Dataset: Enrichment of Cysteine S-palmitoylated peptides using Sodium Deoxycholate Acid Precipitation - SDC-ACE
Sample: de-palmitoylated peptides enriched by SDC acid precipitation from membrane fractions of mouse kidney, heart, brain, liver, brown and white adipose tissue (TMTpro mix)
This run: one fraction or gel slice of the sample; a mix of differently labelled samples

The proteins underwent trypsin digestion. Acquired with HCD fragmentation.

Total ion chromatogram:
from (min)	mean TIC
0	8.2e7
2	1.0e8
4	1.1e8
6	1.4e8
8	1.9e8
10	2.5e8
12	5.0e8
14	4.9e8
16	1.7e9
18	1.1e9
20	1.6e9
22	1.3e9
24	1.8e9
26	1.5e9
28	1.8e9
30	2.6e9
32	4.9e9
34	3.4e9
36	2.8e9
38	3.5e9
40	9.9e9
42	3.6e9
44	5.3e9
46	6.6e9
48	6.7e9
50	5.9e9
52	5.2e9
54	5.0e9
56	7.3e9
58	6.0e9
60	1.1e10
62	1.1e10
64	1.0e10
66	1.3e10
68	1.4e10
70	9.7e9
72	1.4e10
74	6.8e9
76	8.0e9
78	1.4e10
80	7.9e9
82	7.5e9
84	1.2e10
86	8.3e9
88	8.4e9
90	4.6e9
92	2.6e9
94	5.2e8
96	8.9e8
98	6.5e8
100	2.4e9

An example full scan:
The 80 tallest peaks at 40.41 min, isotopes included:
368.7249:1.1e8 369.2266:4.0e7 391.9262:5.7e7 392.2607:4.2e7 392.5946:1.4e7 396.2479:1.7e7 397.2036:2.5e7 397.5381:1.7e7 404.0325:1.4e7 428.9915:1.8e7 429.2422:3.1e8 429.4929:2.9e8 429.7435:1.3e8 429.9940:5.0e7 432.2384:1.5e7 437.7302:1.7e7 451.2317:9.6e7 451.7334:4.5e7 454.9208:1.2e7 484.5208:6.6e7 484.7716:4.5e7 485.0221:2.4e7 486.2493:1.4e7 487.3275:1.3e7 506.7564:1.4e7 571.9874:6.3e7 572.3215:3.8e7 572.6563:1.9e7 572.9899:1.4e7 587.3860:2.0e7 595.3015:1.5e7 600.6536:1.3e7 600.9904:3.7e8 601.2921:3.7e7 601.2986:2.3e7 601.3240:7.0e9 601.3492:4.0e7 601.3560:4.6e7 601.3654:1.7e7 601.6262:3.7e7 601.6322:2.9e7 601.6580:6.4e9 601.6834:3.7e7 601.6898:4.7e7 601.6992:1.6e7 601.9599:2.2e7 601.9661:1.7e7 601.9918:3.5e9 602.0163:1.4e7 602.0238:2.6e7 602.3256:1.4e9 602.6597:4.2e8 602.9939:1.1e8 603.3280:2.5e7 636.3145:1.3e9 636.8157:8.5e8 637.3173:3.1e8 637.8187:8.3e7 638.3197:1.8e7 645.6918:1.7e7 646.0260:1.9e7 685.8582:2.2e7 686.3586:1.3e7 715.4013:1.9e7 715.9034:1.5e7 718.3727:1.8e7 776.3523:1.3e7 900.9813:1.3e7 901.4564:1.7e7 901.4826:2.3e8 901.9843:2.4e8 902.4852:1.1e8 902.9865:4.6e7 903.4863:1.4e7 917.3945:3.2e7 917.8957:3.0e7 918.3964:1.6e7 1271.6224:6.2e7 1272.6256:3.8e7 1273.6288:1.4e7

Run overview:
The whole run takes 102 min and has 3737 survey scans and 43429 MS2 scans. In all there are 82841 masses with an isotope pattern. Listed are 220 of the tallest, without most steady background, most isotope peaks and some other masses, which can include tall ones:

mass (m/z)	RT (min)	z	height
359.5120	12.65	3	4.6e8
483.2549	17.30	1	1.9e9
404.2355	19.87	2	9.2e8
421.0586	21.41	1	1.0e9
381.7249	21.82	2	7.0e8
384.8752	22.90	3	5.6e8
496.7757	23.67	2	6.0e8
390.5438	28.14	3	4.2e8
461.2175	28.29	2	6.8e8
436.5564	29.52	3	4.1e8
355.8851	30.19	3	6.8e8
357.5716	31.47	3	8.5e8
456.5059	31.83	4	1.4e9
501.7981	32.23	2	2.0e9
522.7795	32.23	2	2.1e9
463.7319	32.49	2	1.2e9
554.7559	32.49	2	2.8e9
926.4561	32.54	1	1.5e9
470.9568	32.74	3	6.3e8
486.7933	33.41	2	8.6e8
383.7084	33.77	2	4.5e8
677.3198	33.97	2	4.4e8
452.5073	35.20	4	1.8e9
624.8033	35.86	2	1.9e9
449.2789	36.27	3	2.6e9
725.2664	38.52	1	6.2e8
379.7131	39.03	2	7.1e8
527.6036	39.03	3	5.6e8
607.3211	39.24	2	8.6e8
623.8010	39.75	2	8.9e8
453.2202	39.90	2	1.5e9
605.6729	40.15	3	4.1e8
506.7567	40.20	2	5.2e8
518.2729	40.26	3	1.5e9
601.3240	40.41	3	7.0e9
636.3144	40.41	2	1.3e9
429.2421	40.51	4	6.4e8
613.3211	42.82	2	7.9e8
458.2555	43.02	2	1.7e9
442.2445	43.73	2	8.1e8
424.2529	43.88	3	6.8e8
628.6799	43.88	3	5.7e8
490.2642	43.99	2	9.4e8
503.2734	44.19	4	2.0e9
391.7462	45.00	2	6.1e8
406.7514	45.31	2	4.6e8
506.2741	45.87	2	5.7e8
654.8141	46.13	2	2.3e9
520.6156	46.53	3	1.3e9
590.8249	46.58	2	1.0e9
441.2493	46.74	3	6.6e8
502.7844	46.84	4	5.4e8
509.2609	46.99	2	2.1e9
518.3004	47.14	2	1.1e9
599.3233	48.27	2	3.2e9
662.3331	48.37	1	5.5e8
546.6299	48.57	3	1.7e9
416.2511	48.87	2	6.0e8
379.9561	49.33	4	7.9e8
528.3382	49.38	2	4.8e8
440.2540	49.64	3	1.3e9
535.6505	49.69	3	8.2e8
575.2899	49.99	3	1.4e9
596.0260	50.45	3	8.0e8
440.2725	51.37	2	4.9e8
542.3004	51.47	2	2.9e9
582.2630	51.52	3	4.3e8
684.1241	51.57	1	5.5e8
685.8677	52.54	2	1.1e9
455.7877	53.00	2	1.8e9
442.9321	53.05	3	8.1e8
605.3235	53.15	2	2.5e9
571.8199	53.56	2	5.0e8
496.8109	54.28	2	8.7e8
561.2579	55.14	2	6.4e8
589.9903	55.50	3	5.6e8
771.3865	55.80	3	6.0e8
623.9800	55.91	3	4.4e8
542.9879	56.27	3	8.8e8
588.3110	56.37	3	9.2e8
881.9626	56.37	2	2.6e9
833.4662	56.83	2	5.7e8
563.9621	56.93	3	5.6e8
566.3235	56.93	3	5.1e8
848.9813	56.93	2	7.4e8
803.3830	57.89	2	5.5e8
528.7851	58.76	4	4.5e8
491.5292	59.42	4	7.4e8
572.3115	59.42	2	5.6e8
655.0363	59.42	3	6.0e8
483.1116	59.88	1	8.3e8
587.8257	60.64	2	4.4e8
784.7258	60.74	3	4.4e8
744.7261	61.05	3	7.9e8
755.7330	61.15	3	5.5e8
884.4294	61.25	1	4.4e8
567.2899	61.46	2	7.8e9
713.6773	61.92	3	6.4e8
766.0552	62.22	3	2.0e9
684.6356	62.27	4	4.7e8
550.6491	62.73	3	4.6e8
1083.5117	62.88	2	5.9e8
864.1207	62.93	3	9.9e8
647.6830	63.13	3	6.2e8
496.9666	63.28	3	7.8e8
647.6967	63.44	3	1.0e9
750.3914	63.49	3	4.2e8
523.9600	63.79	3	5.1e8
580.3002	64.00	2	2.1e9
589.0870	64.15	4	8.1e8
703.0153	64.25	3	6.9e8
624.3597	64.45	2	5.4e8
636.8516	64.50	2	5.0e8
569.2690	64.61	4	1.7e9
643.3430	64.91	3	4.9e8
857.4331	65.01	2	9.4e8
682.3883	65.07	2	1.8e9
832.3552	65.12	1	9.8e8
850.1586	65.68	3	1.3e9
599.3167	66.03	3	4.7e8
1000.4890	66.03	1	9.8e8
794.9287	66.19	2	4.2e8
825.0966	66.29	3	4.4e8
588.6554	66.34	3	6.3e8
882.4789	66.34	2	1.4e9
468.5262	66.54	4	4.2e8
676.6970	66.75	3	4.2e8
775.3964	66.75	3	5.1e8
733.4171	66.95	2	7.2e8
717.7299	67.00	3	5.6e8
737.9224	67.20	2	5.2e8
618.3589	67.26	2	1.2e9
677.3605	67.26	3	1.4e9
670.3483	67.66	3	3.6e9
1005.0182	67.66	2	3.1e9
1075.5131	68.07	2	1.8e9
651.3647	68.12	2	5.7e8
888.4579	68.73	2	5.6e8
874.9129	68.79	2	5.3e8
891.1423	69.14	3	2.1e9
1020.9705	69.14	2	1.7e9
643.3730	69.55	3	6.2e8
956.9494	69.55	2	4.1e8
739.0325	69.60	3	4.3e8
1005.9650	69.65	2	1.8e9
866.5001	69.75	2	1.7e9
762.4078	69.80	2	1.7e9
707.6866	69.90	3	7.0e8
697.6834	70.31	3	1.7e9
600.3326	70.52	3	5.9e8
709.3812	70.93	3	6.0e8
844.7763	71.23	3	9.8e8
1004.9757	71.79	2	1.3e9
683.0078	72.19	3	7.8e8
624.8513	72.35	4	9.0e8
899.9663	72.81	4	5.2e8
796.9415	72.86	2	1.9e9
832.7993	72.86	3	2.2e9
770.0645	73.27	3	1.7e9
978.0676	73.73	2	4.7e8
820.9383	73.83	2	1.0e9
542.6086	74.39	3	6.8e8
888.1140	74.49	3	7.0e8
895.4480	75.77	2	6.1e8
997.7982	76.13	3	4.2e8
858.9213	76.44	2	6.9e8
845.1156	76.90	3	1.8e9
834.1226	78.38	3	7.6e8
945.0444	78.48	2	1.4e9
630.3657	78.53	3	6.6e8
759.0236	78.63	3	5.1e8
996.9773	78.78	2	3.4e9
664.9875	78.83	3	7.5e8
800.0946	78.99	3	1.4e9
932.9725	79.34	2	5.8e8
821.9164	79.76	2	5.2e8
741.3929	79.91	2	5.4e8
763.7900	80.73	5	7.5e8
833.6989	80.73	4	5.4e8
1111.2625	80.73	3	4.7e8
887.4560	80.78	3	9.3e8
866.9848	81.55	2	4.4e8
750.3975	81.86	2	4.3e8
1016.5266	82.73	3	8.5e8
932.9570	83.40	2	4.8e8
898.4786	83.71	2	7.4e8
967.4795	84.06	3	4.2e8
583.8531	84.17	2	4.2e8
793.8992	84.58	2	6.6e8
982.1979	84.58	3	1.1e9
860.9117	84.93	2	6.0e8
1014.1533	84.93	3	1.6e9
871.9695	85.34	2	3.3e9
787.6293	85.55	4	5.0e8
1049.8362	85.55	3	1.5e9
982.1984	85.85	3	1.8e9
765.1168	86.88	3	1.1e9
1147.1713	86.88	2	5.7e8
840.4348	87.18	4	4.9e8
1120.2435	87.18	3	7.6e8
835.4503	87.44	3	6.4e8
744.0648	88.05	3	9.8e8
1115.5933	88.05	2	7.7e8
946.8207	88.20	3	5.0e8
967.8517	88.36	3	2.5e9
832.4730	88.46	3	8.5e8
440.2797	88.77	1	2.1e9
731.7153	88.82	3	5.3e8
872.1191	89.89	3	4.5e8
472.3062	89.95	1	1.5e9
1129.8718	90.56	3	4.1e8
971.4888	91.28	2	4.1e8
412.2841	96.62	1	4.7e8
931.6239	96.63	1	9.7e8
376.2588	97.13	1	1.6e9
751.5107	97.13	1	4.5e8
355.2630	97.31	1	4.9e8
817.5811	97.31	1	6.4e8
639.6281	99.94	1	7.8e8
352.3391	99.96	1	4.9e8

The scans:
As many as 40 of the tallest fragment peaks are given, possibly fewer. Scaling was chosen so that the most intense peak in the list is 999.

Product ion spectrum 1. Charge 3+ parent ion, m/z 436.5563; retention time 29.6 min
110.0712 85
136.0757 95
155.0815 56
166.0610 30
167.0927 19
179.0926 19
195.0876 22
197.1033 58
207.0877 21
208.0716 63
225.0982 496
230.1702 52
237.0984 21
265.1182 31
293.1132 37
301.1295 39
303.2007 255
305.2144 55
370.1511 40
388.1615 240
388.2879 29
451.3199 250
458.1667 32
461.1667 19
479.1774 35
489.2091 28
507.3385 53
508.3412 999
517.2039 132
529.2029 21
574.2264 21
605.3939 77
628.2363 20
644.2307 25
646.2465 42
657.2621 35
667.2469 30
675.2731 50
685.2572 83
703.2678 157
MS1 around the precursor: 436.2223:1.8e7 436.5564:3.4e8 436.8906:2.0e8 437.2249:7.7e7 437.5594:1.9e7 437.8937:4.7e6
Rank 1: SHYEEGPGK[TMTpro]
Estimated confidence: near certain
Marked peaks: 451.3199 -> y1 | 508.3412 -> y2 | 605.3939 -> y3 | 303.2007 -> y3++ | 225.0982 -> b2 | 388.1615 -> b3 | 517.2039 -> b4 | 646.2465 -> b5 | 703.2678 -> b6 | 207.0877 -> b2-H2O | 370.1511 -> b3-H2O | 628.2363 -> b5-H2O | 685.2572 -> b6-H2O | 197.1033 -> a2 | 489.2091 -> a4 | 675.2731 -> a6 | 155.0815 -> internal GP | 265.1182 -> internal YE-CO | 293.1132 -> internal YE | 301.1295 -> internal HY | 479.1774 -> internal YEEG | 110.0712 -> imm. H | 136.0757 -> imm. Y | 305.2144 -> intact tag

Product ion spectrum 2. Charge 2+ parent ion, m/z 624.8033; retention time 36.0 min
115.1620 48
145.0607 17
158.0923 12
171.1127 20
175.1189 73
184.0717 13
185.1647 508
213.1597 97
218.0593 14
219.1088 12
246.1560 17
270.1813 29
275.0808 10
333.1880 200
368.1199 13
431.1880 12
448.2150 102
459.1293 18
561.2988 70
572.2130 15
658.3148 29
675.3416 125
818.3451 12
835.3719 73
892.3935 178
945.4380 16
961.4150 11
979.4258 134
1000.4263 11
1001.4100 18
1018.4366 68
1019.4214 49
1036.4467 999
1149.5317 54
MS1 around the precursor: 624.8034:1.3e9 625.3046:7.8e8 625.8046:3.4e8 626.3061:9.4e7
Rank 1: VIGSGC[Carbamidomethyl]NLDSAR
Estimated confidence: near certain
Marked peaks: 175.1189 -> y1 | 246.1560 -> y2 | 333.1880 -> y3 | 448.2150 -> y4 | 561.2988 -> y5 | 675.3416 -> y6 | 835.3719 -> y7 | 892.3935 -> y8 | 979.4258 -> y9 | 1036.4467 -> y10 | 1149.5317 -> y11 | 213.1597 -> b2 | 270.1813 -> b3 | 158.0923 -> y1-NH3 | 431.1880 -> y4-NH3 | 658.3148 -> y6-NH3 | 818.3451 -> y7-NH3 | 961.4150 -> y9-H2O | 1018.4366 -> y10-H2O | 1019.4214 -> y10-NH3 | 185.1647 -> a2 | 145.0607 -> internal GS | 171.1127 -> internal IG | 218.0593 -> internal GC[Carbamidomethyl] | 275.0808 -> internal C[Carbamidomethyl]N

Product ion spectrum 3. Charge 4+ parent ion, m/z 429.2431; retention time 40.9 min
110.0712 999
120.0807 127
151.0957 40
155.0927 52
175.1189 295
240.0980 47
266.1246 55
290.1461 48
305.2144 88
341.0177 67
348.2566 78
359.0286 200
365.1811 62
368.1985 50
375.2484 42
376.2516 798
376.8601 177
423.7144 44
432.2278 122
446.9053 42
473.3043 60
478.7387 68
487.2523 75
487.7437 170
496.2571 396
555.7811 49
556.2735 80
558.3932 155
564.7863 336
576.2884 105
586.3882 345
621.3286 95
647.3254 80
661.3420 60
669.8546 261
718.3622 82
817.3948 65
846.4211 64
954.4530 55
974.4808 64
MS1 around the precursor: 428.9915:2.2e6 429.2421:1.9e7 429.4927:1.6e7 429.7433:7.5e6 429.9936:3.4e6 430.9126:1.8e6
Rank 1: [TMTpro]-APLHQQAAFRDR
Estimated confidence: near certain
Marked peaks: 175.1189 -> y1 | 290.1461 -> y2 | 368.1985 -> y6++ | 432.2278 -> y7++ | 496.2571 -> y8++ | 564.7863 -> y9++ | 376.8601 -> y9+++ | 621.3286 -> y10++ | 669.8546 -> y11++ | 446.9053 -> y11+++ | 376.2516 -> b1 | 473.3043 -> b2 | 586.3882 -> b3 | 576.2884 -> y4-NH3 | 647.3254 -> y5-NH3 | 718.3622 -> y6-NH3 | 846.4211 -> y7-NH3 | 423.7144 -> y7-NH3++ | 974.4808 -> y8-NH3 | 487.2523 -> y8-H2O++ | 487.7437 -> y8-NH3++ | 555.7811 -> y9-H2O++ | 556.2735 -> y9-NH3++ | 661.3420 -> y11-NH3++ | 348.2566 -> a1 | 558.3932 -> a3 | 266.1246 -> internal HQ | 110.0712 -> imm. H | 120.0807 -> imm. F | 305.2144 -> intact tag

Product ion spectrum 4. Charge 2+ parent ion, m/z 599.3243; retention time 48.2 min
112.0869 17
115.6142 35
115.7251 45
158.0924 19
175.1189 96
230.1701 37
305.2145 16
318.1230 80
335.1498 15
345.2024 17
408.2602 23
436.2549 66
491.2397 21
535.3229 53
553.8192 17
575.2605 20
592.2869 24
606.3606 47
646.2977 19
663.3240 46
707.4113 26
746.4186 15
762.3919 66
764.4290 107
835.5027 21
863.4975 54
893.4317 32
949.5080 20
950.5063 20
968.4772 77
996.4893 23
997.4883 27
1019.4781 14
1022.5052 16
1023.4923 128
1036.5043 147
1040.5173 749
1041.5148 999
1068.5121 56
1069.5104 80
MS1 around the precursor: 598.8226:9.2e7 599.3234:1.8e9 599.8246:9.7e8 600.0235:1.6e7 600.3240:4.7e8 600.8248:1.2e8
Rank 1: [TMTpro]-MVATGVC[Carbamidomethyl]R
Estimated confidence: near certain
Marked peaks: 175.1189 -> y1 | 335.1498 -> y2 | 491.2397 -> y4 | 592.2869 -> y5 | 663.3240 -> y6 | 762.3919 -> y7 | 436.2549 -> b1 | 535.3229 -> b2 | 606.3606 -> b3 | 707.4113 -> b4 | 764.4290 -> b5 | 863.4975 -> b6 | 158.0924 -> y1-NH3 | 318.1230 -> y2-NH3 | 575.2605 -> y5-NH3 | 646.2977 -> y6-NH3 | 746.4186 -> b5-H2O | 408.2602 -> a1 | 835.5027 -> a6 | 112.0869 -> imm. R-NH3 | 305.2145 -> intact tag

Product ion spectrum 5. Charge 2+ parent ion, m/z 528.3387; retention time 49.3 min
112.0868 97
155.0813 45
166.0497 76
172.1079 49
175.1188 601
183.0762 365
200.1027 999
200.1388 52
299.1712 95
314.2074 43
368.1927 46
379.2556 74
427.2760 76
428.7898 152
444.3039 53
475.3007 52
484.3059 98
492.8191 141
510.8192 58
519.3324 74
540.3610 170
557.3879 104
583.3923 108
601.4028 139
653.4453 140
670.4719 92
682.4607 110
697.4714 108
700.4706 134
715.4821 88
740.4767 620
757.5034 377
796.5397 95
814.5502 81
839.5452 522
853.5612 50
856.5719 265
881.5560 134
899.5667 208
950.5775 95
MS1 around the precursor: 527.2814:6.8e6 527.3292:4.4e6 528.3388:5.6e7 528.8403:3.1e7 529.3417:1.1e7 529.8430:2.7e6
Rank 1: AQVSLLIRR
Estimated confidence: near certain
Marked peaks: 175.1188 -> y1 | 444.3039 -> y3 | 557.3879 -> y4 | 670.4719 -> y5 | 757.5034 -> y6 | 379.2556 -> y6++ | 856.5719 -> y7 | 428.7898 -> y7++ | 492.8191 -> y8++ | 200.1027 -> b2 | 299.1712 -> b3 | 881.5560 -> b8 | 427.2760 -> y3-NH3 | 540.3610 -> y4-NH3 | 653.4453 -> y5-NH3 | 740.4767 -> y6-NH3 | 839.5452 -> y7-NH3 | 484.3059 -> y8-NH3++ | 183.0762 -> b2-NH3 | 368.1927 -> b4-H2O | 172.1079 -> a2 | 853.5612 -> a8 | 519.3324 -> precursor-H2O++ | 314.2074 -> internal SLL | 112.0868 -> imm. R-NH3

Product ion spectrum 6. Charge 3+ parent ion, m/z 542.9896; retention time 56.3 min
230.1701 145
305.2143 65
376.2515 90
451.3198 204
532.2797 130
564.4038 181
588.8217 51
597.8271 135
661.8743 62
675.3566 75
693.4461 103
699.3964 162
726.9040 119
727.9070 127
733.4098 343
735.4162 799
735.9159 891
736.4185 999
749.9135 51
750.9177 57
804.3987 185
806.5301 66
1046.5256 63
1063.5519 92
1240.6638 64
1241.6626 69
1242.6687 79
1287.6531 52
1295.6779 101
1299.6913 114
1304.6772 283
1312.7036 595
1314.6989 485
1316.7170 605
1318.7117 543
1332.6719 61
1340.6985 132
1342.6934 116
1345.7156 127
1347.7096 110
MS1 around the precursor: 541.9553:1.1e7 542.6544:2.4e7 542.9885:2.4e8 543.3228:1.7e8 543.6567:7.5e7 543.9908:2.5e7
Rank 1: [TMTpro]-AC[Carbamidomethyl]RELELK[TMTpro]
Estimated confidence: very likely
Marked peaks: 451.3198 -> y1 | 564.4038 -> y2 | 693.4461 -> y3 | 806.5301 -> y4 | 376.2515 -> b1 | 1063.5519 -> b6 | 532.2797 -> b6++ | 588.8217 -> b7++ | 675.3566 -> b3-NH3 | 804.3987 -> b4-NH3 | 1046.5256 -> b6-NH3 | 305.2143 -> intact tag

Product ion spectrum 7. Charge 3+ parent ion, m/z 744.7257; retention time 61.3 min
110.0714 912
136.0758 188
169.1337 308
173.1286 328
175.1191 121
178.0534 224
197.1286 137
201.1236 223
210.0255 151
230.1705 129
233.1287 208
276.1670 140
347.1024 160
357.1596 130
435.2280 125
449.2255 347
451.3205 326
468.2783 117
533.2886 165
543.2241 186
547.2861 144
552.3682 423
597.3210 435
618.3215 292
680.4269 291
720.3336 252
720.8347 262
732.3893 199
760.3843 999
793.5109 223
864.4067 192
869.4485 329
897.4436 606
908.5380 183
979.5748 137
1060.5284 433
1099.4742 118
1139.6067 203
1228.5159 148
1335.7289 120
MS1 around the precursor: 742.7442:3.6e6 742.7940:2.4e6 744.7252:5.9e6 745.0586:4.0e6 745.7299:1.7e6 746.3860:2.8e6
Rank 1: [TMTpro]-YEYHPVC[Carbamidomethyl]ADLQTK[TMTpro]
Estimated confidence: near certain
Marked peaks: 451.3205 -> y1 | 552.3682 -> y2 | 680.4269 -> y3 | 793.5109 -> y4 | 908.5380 -> y5 | 979.5748 -> y6 | 1139.6067 -> y7 | 1335.7289 -> y9 | 468.2783 -> b1 | 597.3210 -> b2 | 760.3843 -> b3 | 897.4436 -> b4 | 449.2255 -> b4++ | 547.2861 -> b6++ | 720.3336 -> b9++ | 732.3893 -> a3 | 869.4485 -> a4 | 169.1337 -> internal PV-CO | 197.1286 -> internal PV | 347.1024 -> internal C[Carbamidomethyl]AD | 357.1596 -> internal PVC[Carbamidomethyl] | 543.2241 -> internal PVC[Carbamidomethyl]AD | 110.0714 -> imm. H | 136.0758 -> imm. Y | 720.8347 -> b9++ isotope

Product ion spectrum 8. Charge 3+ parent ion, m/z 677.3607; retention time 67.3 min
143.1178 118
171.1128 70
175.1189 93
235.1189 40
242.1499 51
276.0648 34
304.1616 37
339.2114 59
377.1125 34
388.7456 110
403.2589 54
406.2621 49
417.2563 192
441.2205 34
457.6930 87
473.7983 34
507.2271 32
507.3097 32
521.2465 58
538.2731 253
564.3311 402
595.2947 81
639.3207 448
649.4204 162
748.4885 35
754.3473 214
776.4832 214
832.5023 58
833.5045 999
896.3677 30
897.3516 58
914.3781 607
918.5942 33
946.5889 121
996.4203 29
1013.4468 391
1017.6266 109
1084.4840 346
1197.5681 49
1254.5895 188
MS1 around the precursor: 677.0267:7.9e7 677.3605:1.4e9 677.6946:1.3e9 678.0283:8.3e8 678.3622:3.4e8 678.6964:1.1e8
Rank 1: [TMTpro]-TTGLVGLAVC[Carbamidomethyl]DTPHER
Estimated confidence: near certain
Marked peaks: 175.1189 -> y1 | 304.1616 -> y2 | 441.2205 -> y3 | 538.2731 -> y4 | 639.3207 -> y5 | 754.3473 -> y6 | 914.3781 -> y7 | 457.6930 -> y7++ | 1013.4468 -> y8 | 507.2271 -> y8++ | 1084.4840 -> y9 | 1197.5681 -> y10 | 1254.5895 -> y11 | 406.2621 -> b1 | 507.3097 -> b2 | 564.3311 -> b3 | 776.4832 -> b5 | 833.5045 -> b6 | 946.5889 -> b7 | 1017.6266 -> b8 | 521.2465 -> y4-NH3 | 896.3677 -> y7-H2O | 897.3516 -> y7-NH3 | 996.4203 -> y8-NH3 | 748.4885 -> a5 | 918.5942 -> a7 | 143.1178 -> internal GL-CO | 171.1128 -> internal GL | 235.1189 -> internal PH | 242.1499 -> internal GLA | 276.0648 -> internal C[Carbamidomethyl]D | 377.1125 -> internal C[Carbamidomethyl]DT

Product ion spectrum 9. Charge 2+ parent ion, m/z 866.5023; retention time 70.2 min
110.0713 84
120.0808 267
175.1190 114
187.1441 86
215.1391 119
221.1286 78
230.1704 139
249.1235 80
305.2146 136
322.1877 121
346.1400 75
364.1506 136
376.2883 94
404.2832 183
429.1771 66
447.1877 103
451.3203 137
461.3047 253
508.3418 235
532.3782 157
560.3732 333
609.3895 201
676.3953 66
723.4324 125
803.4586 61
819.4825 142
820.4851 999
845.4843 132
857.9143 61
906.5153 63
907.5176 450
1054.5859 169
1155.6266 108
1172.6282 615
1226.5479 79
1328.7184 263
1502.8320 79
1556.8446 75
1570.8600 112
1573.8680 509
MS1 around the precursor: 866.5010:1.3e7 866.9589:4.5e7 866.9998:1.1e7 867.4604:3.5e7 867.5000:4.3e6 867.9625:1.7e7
Rank 1: [TMTpro]-VGVPTETGALTLNR
Estimated confidence: very likely
Marked peaks: 175.1190 -> y1 | 845.4843 -> y8 | 1172.6282 -> y11 | 1328.7184 -> y13 | 404.2832 -> b1 | 461.3047 -> b2 | 560.3732 -> b3 | 376.2883 -> a1 | 532.3782 -> a3 | 305.2146 -> intact tag

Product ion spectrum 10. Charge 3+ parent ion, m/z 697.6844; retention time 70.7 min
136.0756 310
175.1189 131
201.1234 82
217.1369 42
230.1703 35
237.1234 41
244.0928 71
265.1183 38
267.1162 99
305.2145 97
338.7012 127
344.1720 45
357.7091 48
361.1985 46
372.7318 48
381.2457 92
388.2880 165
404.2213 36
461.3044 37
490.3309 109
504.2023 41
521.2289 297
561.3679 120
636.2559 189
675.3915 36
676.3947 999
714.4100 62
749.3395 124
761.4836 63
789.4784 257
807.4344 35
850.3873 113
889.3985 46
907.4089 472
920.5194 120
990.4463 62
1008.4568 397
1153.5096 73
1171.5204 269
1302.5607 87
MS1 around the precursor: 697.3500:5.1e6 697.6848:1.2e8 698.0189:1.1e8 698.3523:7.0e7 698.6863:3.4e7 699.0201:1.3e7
Rank 1: K[TMTpro]GADIMYTGTLDC[Carbamidomethyl]WR
Estimated confidence: very likely
Also possible: [TMTpro]-KGADIMYTGTLDC[Carbamidomethyl]WR - long shot
Too few site-determining ions to place the modification firmly.
Marked peaks, taking the likeliest candidate: 175.1189 -> y1 | 361.1985 -> y2 | 521.2289 -> y3 | 636.2559 -> y4 | 749.3395 -> y5 | 850.3873 -> y6 | 907.4089 -> y7 | 1008.4568 -> y8 | 1171.5204 -> y9 | 1302.5607 -> y10 | 490.3309 -> b2 | 561.3679 -> b3 | 676.3947 -> b4 | 338.7012 -> b4++ | 789.4784 -> b5 | 920.5194 -> b6 | 344.1720 -> y2-NH3 | 504.2023 -> y3-NH3 | 889.3985 -> y7-H2O | 990.4463 -> y8-H2O | 1153.5096 -> y9-H2O | 761.4836 -> a5 | 237.1234 -> internal YT-CO | 244.0928 -> internal GAD | 265.1183 -> internal YT | 136.0756 -> imm. Y | 305.2145 -> intact tag

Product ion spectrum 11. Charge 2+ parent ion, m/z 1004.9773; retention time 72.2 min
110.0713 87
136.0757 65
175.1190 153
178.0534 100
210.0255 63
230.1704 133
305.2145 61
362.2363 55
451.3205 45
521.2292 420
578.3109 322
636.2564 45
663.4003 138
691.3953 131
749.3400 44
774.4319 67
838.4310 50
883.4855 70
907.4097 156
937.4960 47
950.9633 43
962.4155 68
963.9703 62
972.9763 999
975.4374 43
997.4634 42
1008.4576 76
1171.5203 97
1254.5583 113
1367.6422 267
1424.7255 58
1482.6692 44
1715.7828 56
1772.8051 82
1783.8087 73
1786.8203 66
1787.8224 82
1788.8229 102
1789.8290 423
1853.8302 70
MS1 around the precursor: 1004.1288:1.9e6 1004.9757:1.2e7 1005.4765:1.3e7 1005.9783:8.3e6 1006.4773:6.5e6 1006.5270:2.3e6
Rank 1: [TMTpro]-GTDIM[Oxidation]YTGTLDC[Carbamidomethyl]WR
Estimated confidence: near certain
Marked peaks: 175.1190 -> y1 | 521.2292 -> y3 | 636.2564 -> y4 | 749.3400 -> y5 | 907.4097 -> y7 | 1008.4576 -> y8 | 1171.5203 -> y9 | 362.2363 -> b1 | 578.3109 -> b3 | 691.3953 -> b4 | 838.4310 -> b5 | 1254.5583 -> y10-CH4SO | 1367.6422 -> y11-CH4SO | 1482.6692 -> y12-CH4SO | 774.4319 -> b5-CH4SO | 937.4960 -> b6-CH4SO | 1424.7255 -> b11-CH4SO | 663.4003 -> a4 | 972.9763 -> precursor-CH4SO++ | 136.0757 -> imm. Y | 305.2145 -> intact tag

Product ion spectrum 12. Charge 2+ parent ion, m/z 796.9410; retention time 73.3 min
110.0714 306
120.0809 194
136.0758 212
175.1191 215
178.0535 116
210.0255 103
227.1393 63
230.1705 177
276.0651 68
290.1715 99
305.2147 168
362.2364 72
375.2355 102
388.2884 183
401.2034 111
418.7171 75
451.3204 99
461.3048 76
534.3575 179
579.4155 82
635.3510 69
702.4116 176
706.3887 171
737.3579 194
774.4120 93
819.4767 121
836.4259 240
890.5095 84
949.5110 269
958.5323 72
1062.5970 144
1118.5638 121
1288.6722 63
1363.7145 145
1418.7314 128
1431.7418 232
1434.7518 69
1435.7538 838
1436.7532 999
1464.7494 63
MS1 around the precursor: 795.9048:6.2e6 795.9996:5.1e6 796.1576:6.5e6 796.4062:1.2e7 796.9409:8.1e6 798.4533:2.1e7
Rank 1: [TMTpro]-GLC[Carbamidomethyl]AIAQAESLR
Estimated confidence: near certain
Marked peaks: 175.1191 -> y1 | 375.2355 -> y3 | 774.4120 -> y7 | 958.5323 -> y9 | 1118.5638 -> y10 | 362.2364 -> b1 | 635.3510 -> b3 | 706.3887 -> b4 | 819.4767 -> b5 | 890.5095 -> b6 | 305.2147 -> intact tag

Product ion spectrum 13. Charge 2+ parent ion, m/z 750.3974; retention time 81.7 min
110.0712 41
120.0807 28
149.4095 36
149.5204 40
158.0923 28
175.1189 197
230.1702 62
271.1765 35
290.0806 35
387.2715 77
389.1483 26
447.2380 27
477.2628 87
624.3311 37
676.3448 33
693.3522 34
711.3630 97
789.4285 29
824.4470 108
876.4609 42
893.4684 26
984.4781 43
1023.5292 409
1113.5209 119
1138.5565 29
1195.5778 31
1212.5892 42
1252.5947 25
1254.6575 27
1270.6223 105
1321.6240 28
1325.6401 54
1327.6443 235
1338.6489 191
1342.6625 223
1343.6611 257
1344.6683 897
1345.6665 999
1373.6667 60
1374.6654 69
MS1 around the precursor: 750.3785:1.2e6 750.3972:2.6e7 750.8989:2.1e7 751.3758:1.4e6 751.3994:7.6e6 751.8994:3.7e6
Rank 1: [TMTpro]-GDFSLC[Carbamidomethyl]EVLR
Estimated confidence: near certain
Marked peaks: 175.1189 -> y1 | 387.2715 -> y3 | 676.3448 -> y5 | 789.4285 -> y6 | 876.4609 -> y7 | 1023.5292 -> y8 | 1138.5565 -> y9 | 477.2628 -> b2 | 624.3311 -> b3 | 711.3630 -> b4 | 824.4470 -> b5 | 984.4781 -> b6 | 1113.5209 -> b7 | 1212.5892 -> b8 | 158.0923 -> y1-NH3 | 271.1765 -> y2-NH3 | 693.3522 -> b4-H2O | 389.1483 -> internal C[Carbamidomethyl]EV | 120.0807 -> imm. F

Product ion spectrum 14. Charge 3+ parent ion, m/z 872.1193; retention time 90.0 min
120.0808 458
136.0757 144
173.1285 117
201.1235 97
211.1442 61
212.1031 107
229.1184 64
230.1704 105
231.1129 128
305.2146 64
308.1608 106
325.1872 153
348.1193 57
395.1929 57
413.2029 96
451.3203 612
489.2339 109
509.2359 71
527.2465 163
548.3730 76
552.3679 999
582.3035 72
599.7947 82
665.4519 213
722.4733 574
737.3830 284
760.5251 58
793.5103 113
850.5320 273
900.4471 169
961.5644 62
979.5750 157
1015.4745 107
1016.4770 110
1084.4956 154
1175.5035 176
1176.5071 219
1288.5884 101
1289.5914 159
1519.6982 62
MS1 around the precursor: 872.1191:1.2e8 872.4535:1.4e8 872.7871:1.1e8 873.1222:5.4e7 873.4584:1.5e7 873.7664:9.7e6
Rank 1: NPLSDPLYDC[Carbamidomethyl]IFTVEGAGLTK[TMTpro]
Estimated confidence: near certain
Marked peaks: 451.3203 -> y1 | 552.3679 -> y2 | 665.4519 -> y3 | 722.4733 -> y4 | 793.5103 -> y5 | 850.5320 -> y6 | 979.5750 -> y7 | 212.1031 -> b2 | 325.1872 -> b3 | 527.2465 -> b5 | 737.3830 -> b7 | 900.4471 -> b8 | 1015.4745 -> b9 | 1175.5035 -> b10 | 1288.5884 -> b11 | 961.5644 -> y7-H2O | 308.1608 -> b3-NH3 | 395.1929 -> b4-NH3 | 509.2359 -> b5-H2O | 173.1285 -> internal LS-CO | 201.1235 -> internal LS | 211.1442 -> internal PL | 229.1184 -> internal VE | 413.2029 -> internal PLSD | 489.2339 -> internal DPLY | 120.0808 -> imm. F | 136.0757 -> imm. Y | 305.2146 -> intact tag | 1016.4770 -> b9 isotope | 1176.5071 -> b10 isotope | 1289.5914 -> b11 isotope

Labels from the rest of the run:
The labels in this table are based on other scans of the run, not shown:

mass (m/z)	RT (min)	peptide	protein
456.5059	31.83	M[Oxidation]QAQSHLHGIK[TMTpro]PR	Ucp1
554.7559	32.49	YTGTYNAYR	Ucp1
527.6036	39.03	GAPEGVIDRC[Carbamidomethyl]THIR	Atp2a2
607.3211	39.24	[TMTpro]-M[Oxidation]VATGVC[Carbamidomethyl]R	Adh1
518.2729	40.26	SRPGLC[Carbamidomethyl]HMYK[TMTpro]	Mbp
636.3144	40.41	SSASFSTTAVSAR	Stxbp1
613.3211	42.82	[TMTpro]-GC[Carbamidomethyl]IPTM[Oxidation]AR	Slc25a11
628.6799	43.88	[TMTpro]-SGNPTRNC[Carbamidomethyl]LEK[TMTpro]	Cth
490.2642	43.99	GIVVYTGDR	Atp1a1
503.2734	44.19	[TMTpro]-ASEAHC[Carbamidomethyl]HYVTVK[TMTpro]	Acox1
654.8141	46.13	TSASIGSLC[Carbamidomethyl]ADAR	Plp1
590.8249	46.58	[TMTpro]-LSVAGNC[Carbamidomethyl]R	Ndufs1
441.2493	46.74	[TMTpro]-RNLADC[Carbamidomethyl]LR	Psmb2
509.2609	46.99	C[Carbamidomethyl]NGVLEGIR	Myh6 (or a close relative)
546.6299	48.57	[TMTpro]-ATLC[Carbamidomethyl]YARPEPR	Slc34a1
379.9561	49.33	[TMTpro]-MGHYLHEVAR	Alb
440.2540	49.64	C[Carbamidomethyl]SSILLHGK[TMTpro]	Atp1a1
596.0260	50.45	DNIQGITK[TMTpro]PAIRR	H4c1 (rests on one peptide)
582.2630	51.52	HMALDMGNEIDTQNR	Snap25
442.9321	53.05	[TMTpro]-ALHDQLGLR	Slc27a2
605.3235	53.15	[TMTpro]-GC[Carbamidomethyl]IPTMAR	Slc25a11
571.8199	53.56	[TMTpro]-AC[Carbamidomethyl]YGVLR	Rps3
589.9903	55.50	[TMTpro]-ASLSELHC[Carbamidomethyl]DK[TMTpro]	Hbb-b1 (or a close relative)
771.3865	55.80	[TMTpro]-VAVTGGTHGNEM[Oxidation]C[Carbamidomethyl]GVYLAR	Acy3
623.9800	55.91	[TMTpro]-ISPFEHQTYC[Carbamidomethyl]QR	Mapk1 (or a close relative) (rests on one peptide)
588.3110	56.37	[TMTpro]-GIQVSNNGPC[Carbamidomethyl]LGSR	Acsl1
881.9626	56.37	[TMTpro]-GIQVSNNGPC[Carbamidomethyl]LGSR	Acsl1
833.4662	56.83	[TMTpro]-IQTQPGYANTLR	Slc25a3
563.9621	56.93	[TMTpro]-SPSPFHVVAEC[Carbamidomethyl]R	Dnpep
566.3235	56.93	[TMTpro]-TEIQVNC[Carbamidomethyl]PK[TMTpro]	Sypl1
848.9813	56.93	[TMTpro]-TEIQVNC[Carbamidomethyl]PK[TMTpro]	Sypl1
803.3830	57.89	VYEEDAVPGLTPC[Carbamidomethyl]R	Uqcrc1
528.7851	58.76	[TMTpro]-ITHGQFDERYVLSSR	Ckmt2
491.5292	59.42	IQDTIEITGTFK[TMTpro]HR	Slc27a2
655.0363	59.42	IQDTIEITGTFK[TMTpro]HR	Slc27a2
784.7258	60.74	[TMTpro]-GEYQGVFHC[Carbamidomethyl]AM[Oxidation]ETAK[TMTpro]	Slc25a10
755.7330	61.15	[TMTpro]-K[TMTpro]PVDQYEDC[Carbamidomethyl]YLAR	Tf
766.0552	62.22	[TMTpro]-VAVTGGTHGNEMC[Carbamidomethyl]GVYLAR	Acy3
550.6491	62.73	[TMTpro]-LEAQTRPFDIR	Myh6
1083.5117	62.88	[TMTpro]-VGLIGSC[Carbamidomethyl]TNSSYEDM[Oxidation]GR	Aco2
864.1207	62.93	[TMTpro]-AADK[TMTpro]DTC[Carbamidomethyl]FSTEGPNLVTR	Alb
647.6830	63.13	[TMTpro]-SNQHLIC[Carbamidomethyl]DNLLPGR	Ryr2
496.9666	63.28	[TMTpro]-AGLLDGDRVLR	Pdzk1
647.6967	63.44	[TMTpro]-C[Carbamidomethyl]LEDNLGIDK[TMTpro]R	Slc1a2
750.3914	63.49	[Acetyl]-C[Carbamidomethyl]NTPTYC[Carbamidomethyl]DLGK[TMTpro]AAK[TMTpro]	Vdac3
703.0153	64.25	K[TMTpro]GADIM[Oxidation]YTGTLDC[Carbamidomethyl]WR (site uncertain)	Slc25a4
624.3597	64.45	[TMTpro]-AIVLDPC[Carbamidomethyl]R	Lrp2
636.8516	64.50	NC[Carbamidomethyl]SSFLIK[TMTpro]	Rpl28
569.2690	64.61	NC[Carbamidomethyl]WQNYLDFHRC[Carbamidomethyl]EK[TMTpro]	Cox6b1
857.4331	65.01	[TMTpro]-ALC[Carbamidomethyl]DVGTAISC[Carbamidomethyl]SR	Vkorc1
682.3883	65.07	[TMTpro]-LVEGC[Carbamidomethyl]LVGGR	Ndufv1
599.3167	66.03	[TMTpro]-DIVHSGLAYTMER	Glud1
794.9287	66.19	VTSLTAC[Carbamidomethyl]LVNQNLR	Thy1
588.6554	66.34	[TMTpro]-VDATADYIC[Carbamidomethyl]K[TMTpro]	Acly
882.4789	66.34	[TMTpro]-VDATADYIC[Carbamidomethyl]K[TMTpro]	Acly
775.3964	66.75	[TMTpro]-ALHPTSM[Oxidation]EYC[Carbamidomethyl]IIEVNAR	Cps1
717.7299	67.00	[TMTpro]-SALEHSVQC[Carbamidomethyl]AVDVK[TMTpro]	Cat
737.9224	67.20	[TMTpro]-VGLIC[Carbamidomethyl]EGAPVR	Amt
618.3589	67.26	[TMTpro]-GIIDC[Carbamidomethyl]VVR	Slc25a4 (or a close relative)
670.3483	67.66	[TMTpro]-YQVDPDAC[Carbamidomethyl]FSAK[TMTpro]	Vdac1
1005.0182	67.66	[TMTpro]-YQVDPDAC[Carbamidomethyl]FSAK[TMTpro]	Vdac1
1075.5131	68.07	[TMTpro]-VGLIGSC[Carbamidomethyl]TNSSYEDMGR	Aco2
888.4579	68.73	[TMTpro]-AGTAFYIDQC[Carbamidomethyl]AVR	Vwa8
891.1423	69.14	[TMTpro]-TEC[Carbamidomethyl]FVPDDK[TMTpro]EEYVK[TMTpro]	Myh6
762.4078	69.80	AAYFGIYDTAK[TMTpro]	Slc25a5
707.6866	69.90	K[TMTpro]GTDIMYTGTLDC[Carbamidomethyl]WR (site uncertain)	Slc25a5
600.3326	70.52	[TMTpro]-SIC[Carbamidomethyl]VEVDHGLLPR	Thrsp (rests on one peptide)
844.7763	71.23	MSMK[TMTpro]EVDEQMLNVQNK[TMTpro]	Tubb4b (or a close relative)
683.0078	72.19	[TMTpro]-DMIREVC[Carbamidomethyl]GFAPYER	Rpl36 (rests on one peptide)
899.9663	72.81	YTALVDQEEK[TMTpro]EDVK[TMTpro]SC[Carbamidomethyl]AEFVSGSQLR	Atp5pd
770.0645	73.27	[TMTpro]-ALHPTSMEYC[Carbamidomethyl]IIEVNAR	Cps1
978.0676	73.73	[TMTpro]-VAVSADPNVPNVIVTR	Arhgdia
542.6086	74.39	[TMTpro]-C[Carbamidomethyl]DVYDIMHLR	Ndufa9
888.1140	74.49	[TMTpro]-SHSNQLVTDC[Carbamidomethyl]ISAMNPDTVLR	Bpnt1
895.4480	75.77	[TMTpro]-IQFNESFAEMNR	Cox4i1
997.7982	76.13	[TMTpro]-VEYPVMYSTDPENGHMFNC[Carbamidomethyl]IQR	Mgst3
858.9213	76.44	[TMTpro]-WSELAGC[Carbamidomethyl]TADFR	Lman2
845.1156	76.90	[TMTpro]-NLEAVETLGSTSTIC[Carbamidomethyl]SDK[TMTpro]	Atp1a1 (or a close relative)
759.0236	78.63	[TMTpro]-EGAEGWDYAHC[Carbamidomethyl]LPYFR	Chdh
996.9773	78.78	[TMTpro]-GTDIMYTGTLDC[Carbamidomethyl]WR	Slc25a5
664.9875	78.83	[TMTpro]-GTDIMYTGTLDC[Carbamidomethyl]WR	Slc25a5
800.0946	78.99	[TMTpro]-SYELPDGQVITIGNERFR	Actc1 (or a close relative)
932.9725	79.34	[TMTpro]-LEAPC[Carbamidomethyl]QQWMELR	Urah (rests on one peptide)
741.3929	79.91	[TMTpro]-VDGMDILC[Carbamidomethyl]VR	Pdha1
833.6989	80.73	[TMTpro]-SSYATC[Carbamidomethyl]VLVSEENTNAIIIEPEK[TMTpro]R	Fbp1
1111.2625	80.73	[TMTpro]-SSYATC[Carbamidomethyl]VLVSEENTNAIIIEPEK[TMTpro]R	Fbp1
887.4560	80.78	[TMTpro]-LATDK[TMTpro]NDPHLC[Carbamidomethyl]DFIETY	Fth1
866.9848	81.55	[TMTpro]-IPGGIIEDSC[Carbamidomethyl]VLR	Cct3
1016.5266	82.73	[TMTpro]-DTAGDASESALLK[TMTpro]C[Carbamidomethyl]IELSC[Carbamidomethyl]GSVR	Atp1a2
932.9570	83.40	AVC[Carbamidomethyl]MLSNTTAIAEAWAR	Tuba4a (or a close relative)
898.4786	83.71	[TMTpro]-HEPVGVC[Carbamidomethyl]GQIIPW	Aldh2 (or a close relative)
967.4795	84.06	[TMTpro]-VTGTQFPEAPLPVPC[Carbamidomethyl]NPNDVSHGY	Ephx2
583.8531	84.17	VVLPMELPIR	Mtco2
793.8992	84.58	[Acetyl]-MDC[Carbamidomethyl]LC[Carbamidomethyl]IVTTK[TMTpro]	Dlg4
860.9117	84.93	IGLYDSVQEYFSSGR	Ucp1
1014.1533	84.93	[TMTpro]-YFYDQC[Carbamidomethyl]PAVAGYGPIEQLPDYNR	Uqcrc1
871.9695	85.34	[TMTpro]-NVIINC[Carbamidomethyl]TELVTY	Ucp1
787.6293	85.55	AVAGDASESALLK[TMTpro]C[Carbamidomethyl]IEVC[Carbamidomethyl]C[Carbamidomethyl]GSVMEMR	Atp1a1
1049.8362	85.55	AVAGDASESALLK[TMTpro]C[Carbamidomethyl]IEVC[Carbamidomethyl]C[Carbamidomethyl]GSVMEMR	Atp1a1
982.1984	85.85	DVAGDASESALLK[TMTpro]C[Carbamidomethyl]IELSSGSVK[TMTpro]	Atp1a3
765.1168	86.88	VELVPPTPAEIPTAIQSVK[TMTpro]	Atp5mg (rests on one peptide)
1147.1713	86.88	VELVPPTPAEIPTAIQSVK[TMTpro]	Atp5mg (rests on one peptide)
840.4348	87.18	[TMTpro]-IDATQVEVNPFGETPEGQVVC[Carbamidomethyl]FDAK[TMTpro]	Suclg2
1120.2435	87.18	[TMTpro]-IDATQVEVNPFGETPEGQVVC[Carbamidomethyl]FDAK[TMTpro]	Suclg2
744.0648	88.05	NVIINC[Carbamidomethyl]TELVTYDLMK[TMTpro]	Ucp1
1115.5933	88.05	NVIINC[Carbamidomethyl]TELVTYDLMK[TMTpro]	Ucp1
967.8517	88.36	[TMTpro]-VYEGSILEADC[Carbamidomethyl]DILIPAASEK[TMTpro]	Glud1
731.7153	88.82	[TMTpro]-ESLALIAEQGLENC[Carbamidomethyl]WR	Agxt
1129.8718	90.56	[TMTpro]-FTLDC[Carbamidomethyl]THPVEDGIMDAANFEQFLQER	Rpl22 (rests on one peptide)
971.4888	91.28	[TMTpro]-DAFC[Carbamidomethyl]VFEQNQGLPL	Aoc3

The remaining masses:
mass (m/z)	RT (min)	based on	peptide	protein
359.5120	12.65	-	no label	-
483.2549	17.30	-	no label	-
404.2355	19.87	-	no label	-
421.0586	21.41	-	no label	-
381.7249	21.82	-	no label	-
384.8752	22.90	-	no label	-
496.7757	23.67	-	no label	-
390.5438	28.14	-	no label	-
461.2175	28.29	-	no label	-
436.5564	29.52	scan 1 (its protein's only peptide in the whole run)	SHYEEGPGK[TMTpro]	Cox7c (rests on one peptide)
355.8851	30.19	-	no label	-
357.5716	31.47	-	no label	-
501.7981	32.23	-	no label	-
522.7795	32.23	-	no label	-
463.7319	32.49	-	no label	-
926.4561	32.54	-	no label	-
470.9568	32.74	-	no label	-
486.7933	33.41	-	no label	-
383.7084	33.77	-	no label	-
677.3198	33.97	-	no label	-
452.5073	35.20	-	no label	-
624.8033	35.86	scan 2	VIGSGC[Carbamidomethyl]NLDSAR	Ldhb (or a close relative)
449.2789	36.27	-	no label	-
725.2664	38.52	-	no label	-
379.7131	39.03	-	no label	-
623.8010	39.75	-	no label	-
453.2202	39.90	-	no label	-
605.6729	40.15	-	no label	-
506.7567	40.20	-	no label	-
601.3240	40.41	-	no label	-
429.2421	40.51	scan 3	[TMTpro]-APLHQQAAFRDR	Slc3a1
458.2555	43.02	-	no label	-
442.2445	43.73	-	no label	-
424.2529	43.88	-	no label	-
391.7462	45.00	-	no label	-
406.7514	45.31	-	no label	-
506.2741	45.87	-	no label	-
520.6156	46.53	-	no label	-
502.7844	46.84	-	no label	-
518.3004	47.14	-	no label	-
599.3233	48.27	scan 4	[TMTpro]-MVATGVC[Carbamidomethyl]R	Adh1
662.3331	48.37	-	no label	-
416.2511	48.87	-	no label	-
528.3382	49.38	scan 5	AQVSLLIRR	Phb2
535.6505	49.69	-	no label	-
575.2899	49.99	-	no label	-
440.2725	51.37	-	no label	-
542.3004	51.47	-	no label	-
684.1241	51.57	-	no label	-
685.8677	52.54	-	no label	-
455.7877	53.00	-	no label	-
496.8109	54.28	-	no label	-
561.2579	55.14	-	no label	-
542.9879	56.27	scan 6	[TMTpro]-AC[Carbamidomethyl]RELELK[TMTpro]	Suclg2
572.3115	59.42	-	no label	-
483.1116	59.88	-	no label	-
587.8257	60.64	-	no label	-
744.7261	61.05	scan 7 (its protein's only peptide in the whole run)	[TMTpro]-YEYHPVC[Carbamidomethyl]ADLQTK[TMTpro]	Chchd3 (rests on one peptide)
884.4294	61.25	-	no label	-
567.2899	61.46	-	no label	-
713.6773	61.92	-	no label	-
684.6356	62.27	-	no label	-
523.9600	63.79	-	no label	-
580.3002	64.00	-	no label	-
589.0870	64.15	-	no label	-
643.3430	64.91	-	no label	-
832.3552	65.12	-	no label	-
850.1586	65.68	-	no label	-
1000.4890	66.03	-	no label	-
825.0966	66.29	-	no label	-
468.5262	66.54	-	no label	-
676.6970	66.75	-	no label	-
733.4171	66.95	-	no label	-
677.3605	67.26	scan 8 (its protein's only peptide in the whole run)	[TMTpro]-TTGLVGLAVC[Carbamidomethyl]DTPHER	Ndufa5 (rests on one peptide)
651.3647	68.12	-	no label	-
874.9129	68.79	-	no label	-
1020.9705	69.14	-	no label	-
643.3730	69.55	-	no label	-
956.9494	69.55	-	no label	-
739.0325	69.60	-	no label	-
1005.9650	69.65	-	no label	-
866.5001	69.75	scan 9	[TMTpro]-VGVPTETGALTLNR	Acaa2
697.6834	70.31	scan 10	K[TMTpro]GADIMYTGTLDC[Carbamidomethyl]WR (site uncertain)	Slc25a4
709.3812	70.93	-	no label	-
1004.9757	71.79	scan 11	[TMTpro]-GTDIM[Oxidation]YTGTLDC[Carbamidomethyl]WR	Slc25a5
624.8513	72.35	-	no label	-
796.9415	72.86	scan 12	[TMTpro]-GLC[Carbamidomethyl]AIAQAESLR	Rps3
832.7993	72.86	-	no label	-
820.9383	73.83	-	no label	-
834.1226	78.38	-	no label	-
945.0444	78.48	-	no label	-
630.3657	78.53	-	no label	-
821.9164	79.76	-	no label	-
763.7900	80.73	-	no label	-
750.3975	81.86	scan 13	[TMTpro]-GDFSLC[Carbamidomethyl]EVLR	Thnsl2
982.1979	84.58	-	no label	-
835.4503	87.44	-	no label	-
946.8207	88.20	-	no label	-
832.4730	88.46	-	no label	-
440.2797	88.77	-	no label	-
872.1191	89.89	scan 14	NPLSDPLYDC[Carbamidomethyl]IFTVEGAGLTK[TMTpro]	Tgm2
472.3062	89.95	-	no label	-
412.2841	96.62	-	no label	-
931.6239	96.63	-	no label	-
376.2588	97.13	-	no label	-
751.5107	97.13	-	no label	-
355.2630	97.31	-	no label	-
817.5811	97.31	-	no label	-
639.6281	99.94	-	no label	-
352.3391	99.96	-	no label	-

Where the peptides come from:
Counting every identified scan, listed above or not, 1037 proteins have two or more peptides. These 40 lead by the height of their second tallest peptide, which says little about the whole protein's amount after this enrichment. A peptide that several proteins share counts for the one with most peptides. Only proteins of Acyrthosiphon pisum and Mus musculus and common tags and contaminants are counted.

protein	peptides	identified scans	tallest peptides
Mitochondrial brown fat uncoupling protein 1 (Ucp1, P12242)	9	40	3.3e9 2.8e9 1.4e9
Myosin-6 (Myh6, Q02566)	23	44	2.1e9 2.1e9 4.6e8
ADP/ATP translocase 1 (Slc25a4, P48962)	16	68	5.1e9 1.7e9 1.2e9
ADP/ATP translocase 2 (Slc25a5, P51881)	6	46	3.4e9 1.7e9 7.0e8
Sodium/potassium-transporting ATPase subunit alpha-1 (Atp1a1, Q8VDN2)	31	86	1.8e9 1.5e9 1.3e9
Albumin (Alb, P07724)	20	39	9.9e8 7.9e8 3.0e8
Long-chain fatty acid transport protein 2 (Slc27a2, O35488)	11	25	8.1e8 7.4e8 2.0e8
Actin, alpha cardiac muscle 1 (Actc1, P68033) (or a close relative)	23	45	1.4e9 5.7e8 2.7e8
Cytochrome b-c1 complex subunit 1, mitochondrial (Uqcrc1, Q9CZ13)	27	55	1.6e9 5.5e8 3.1e8
Small ribosomal subunit protein uS3 (Rps3, P62908)	3	5	1.9e9 5.0e8 3.2e6
Succinate--CoA ligase [GDP-forming] subunit beta, mitochondrial (Suclg2, Q9Z2I8)	4	6	8.8e8 4.9e8 2.5e7
Glutamate dehydrogenase 1, mitochondrial (Glud1, P26443)	17	36	2.5e9 4.7e8 1.9e8
Carbamoyl-phosphate synthase [ammonia], mitochondrial (Cps1, Q8C196)	20	52	1.7e9 4.4e8 4.6e7
NADH dehydrogenase [ubiquinone] 1 alpha subcomplex subunit 9, mitochondrial (Ndufa9, Q9DC69)	4	11	6.8e8 3.7e8 4.0e6
Long-chain-fatty-acid--CoA ligase 1 (Acsl1, P41216)	11	27	2.6e9 3.5e8 9.5e7
Glutathione S-transferase 3, mitochondrial (Mgst3, Q9CPU4)	3	21	4.2e8 3.3e8 2.8e7
ATP synthase peripheral stalk subunit d, mitochondrial (Atp5pd, Q9DCX2)	4	10	5.2e8 3.0e8 1.6e8
Cytochrome c oxidase subunit 4 isoform 1, mitochondrial (Cox4i1, P19783)	4	10	6.1e8 3.0e8 2.0e7
Serotransferrin (Tf, Q921I1)	9	16	5.5e8 2.8e8 2.8e8
Non-selective voltage-gated ion channel VDAC3 (Vdac3, Q60931)	5	17	4.2e8 2.7e8 9.9e7
Isoform 4 of Myelin basic protein (Mbp, P04370-4)	11	43	1.5e9 2.6e8 3.4e7
Sodium/potassium-transporting ATPase subunit alpha-3 (Atp1a3, Q6PIC6)	14	27	1.8e9 2.6e8 1.6e8
Pyruvate dehydrogenase E1 component subunit alpha, somatic form, mitochondrial (Pdha1, P35486)	8	21	5.4e8 2.6e8 5.8e7
NADH dehydrogenase [ubiquinone] flavoprotein 1, mitochondrial (Ndufv1, Q91YT0)	7	13	1.8e9 2.4e8 4.9e7
11-beta-hydroxysteroid dehydrogenase 1 (Hsd11b1, P50172)	2	4	3.1e8 2.4e8
Tubulin beta-4B chain (Tubb4b, P68372)	12	40	9.8e8 2.3e8 1.7e8
Clathrin heavy chain 1 (Cltc, Q68FD5)	16	30	3.6e8 2.3e8 7.6e7
Aspartate aminotransferase, mitochondrial (Got2, P05202)	4	6	2.6e8 2.3e8 5.1e7
Bifunctional epoxide hydrolase 2 (Ephx2, P34914)	9	16	4.2e8 2.2e8 3.7e7
Hemoglobin subunit beta-1 (Hbb-b1, P02088)	9	13	5.6e8 2.2e8 6.0e7
Titin (Ttn, A2ASS6)	162	236	2.4e8 2.1e8 1.8e8
Alcohol dehydrogenase 1 (Adh1, P00329)	4	22	3.2e9 2.1e8 4.4e6
Sarcosine dehydrogenase, mitochondrial (Sardh, Q99LB7)	15	23	2.1e8 2.0e8 1.8e8
2-oxoglutarate dehydrogenase complex component E1 (Ogdh, Q60597)	10	18	2.3e8 2.0e8 9.1e7
Carnitine O-palmitoyltransferase 1, muscle isoform (Cpt1b, Q924X2)	12	18	2.3e8 1.9e8 7.2e7
Sarcoplasmic/endoplasmic reticulum calcium ATPase 1 (Atp2a1, Q8R429)	11	16	2.1e8 1.9e8 1.4e7
Rho GDP-dissociation inhibitor 1 (Arhgdia, Q99PT1)	3	8	4.7e8 1.9e8 1.4e8
Ferritin heavy chain (Fth1, P09528)	10	24	9.3e8 1.8e8 6.1e7
Synaptosomal-associated protein 25 (Snap25, P60879)	11	41	4.3e8 1.7e8 8.4e7
Sodium/potassium-transporting ATPase subunit alpha-2 (Atp1a2, Q6PIE5)	13	30	8.5e8 1.7e8 1.2e8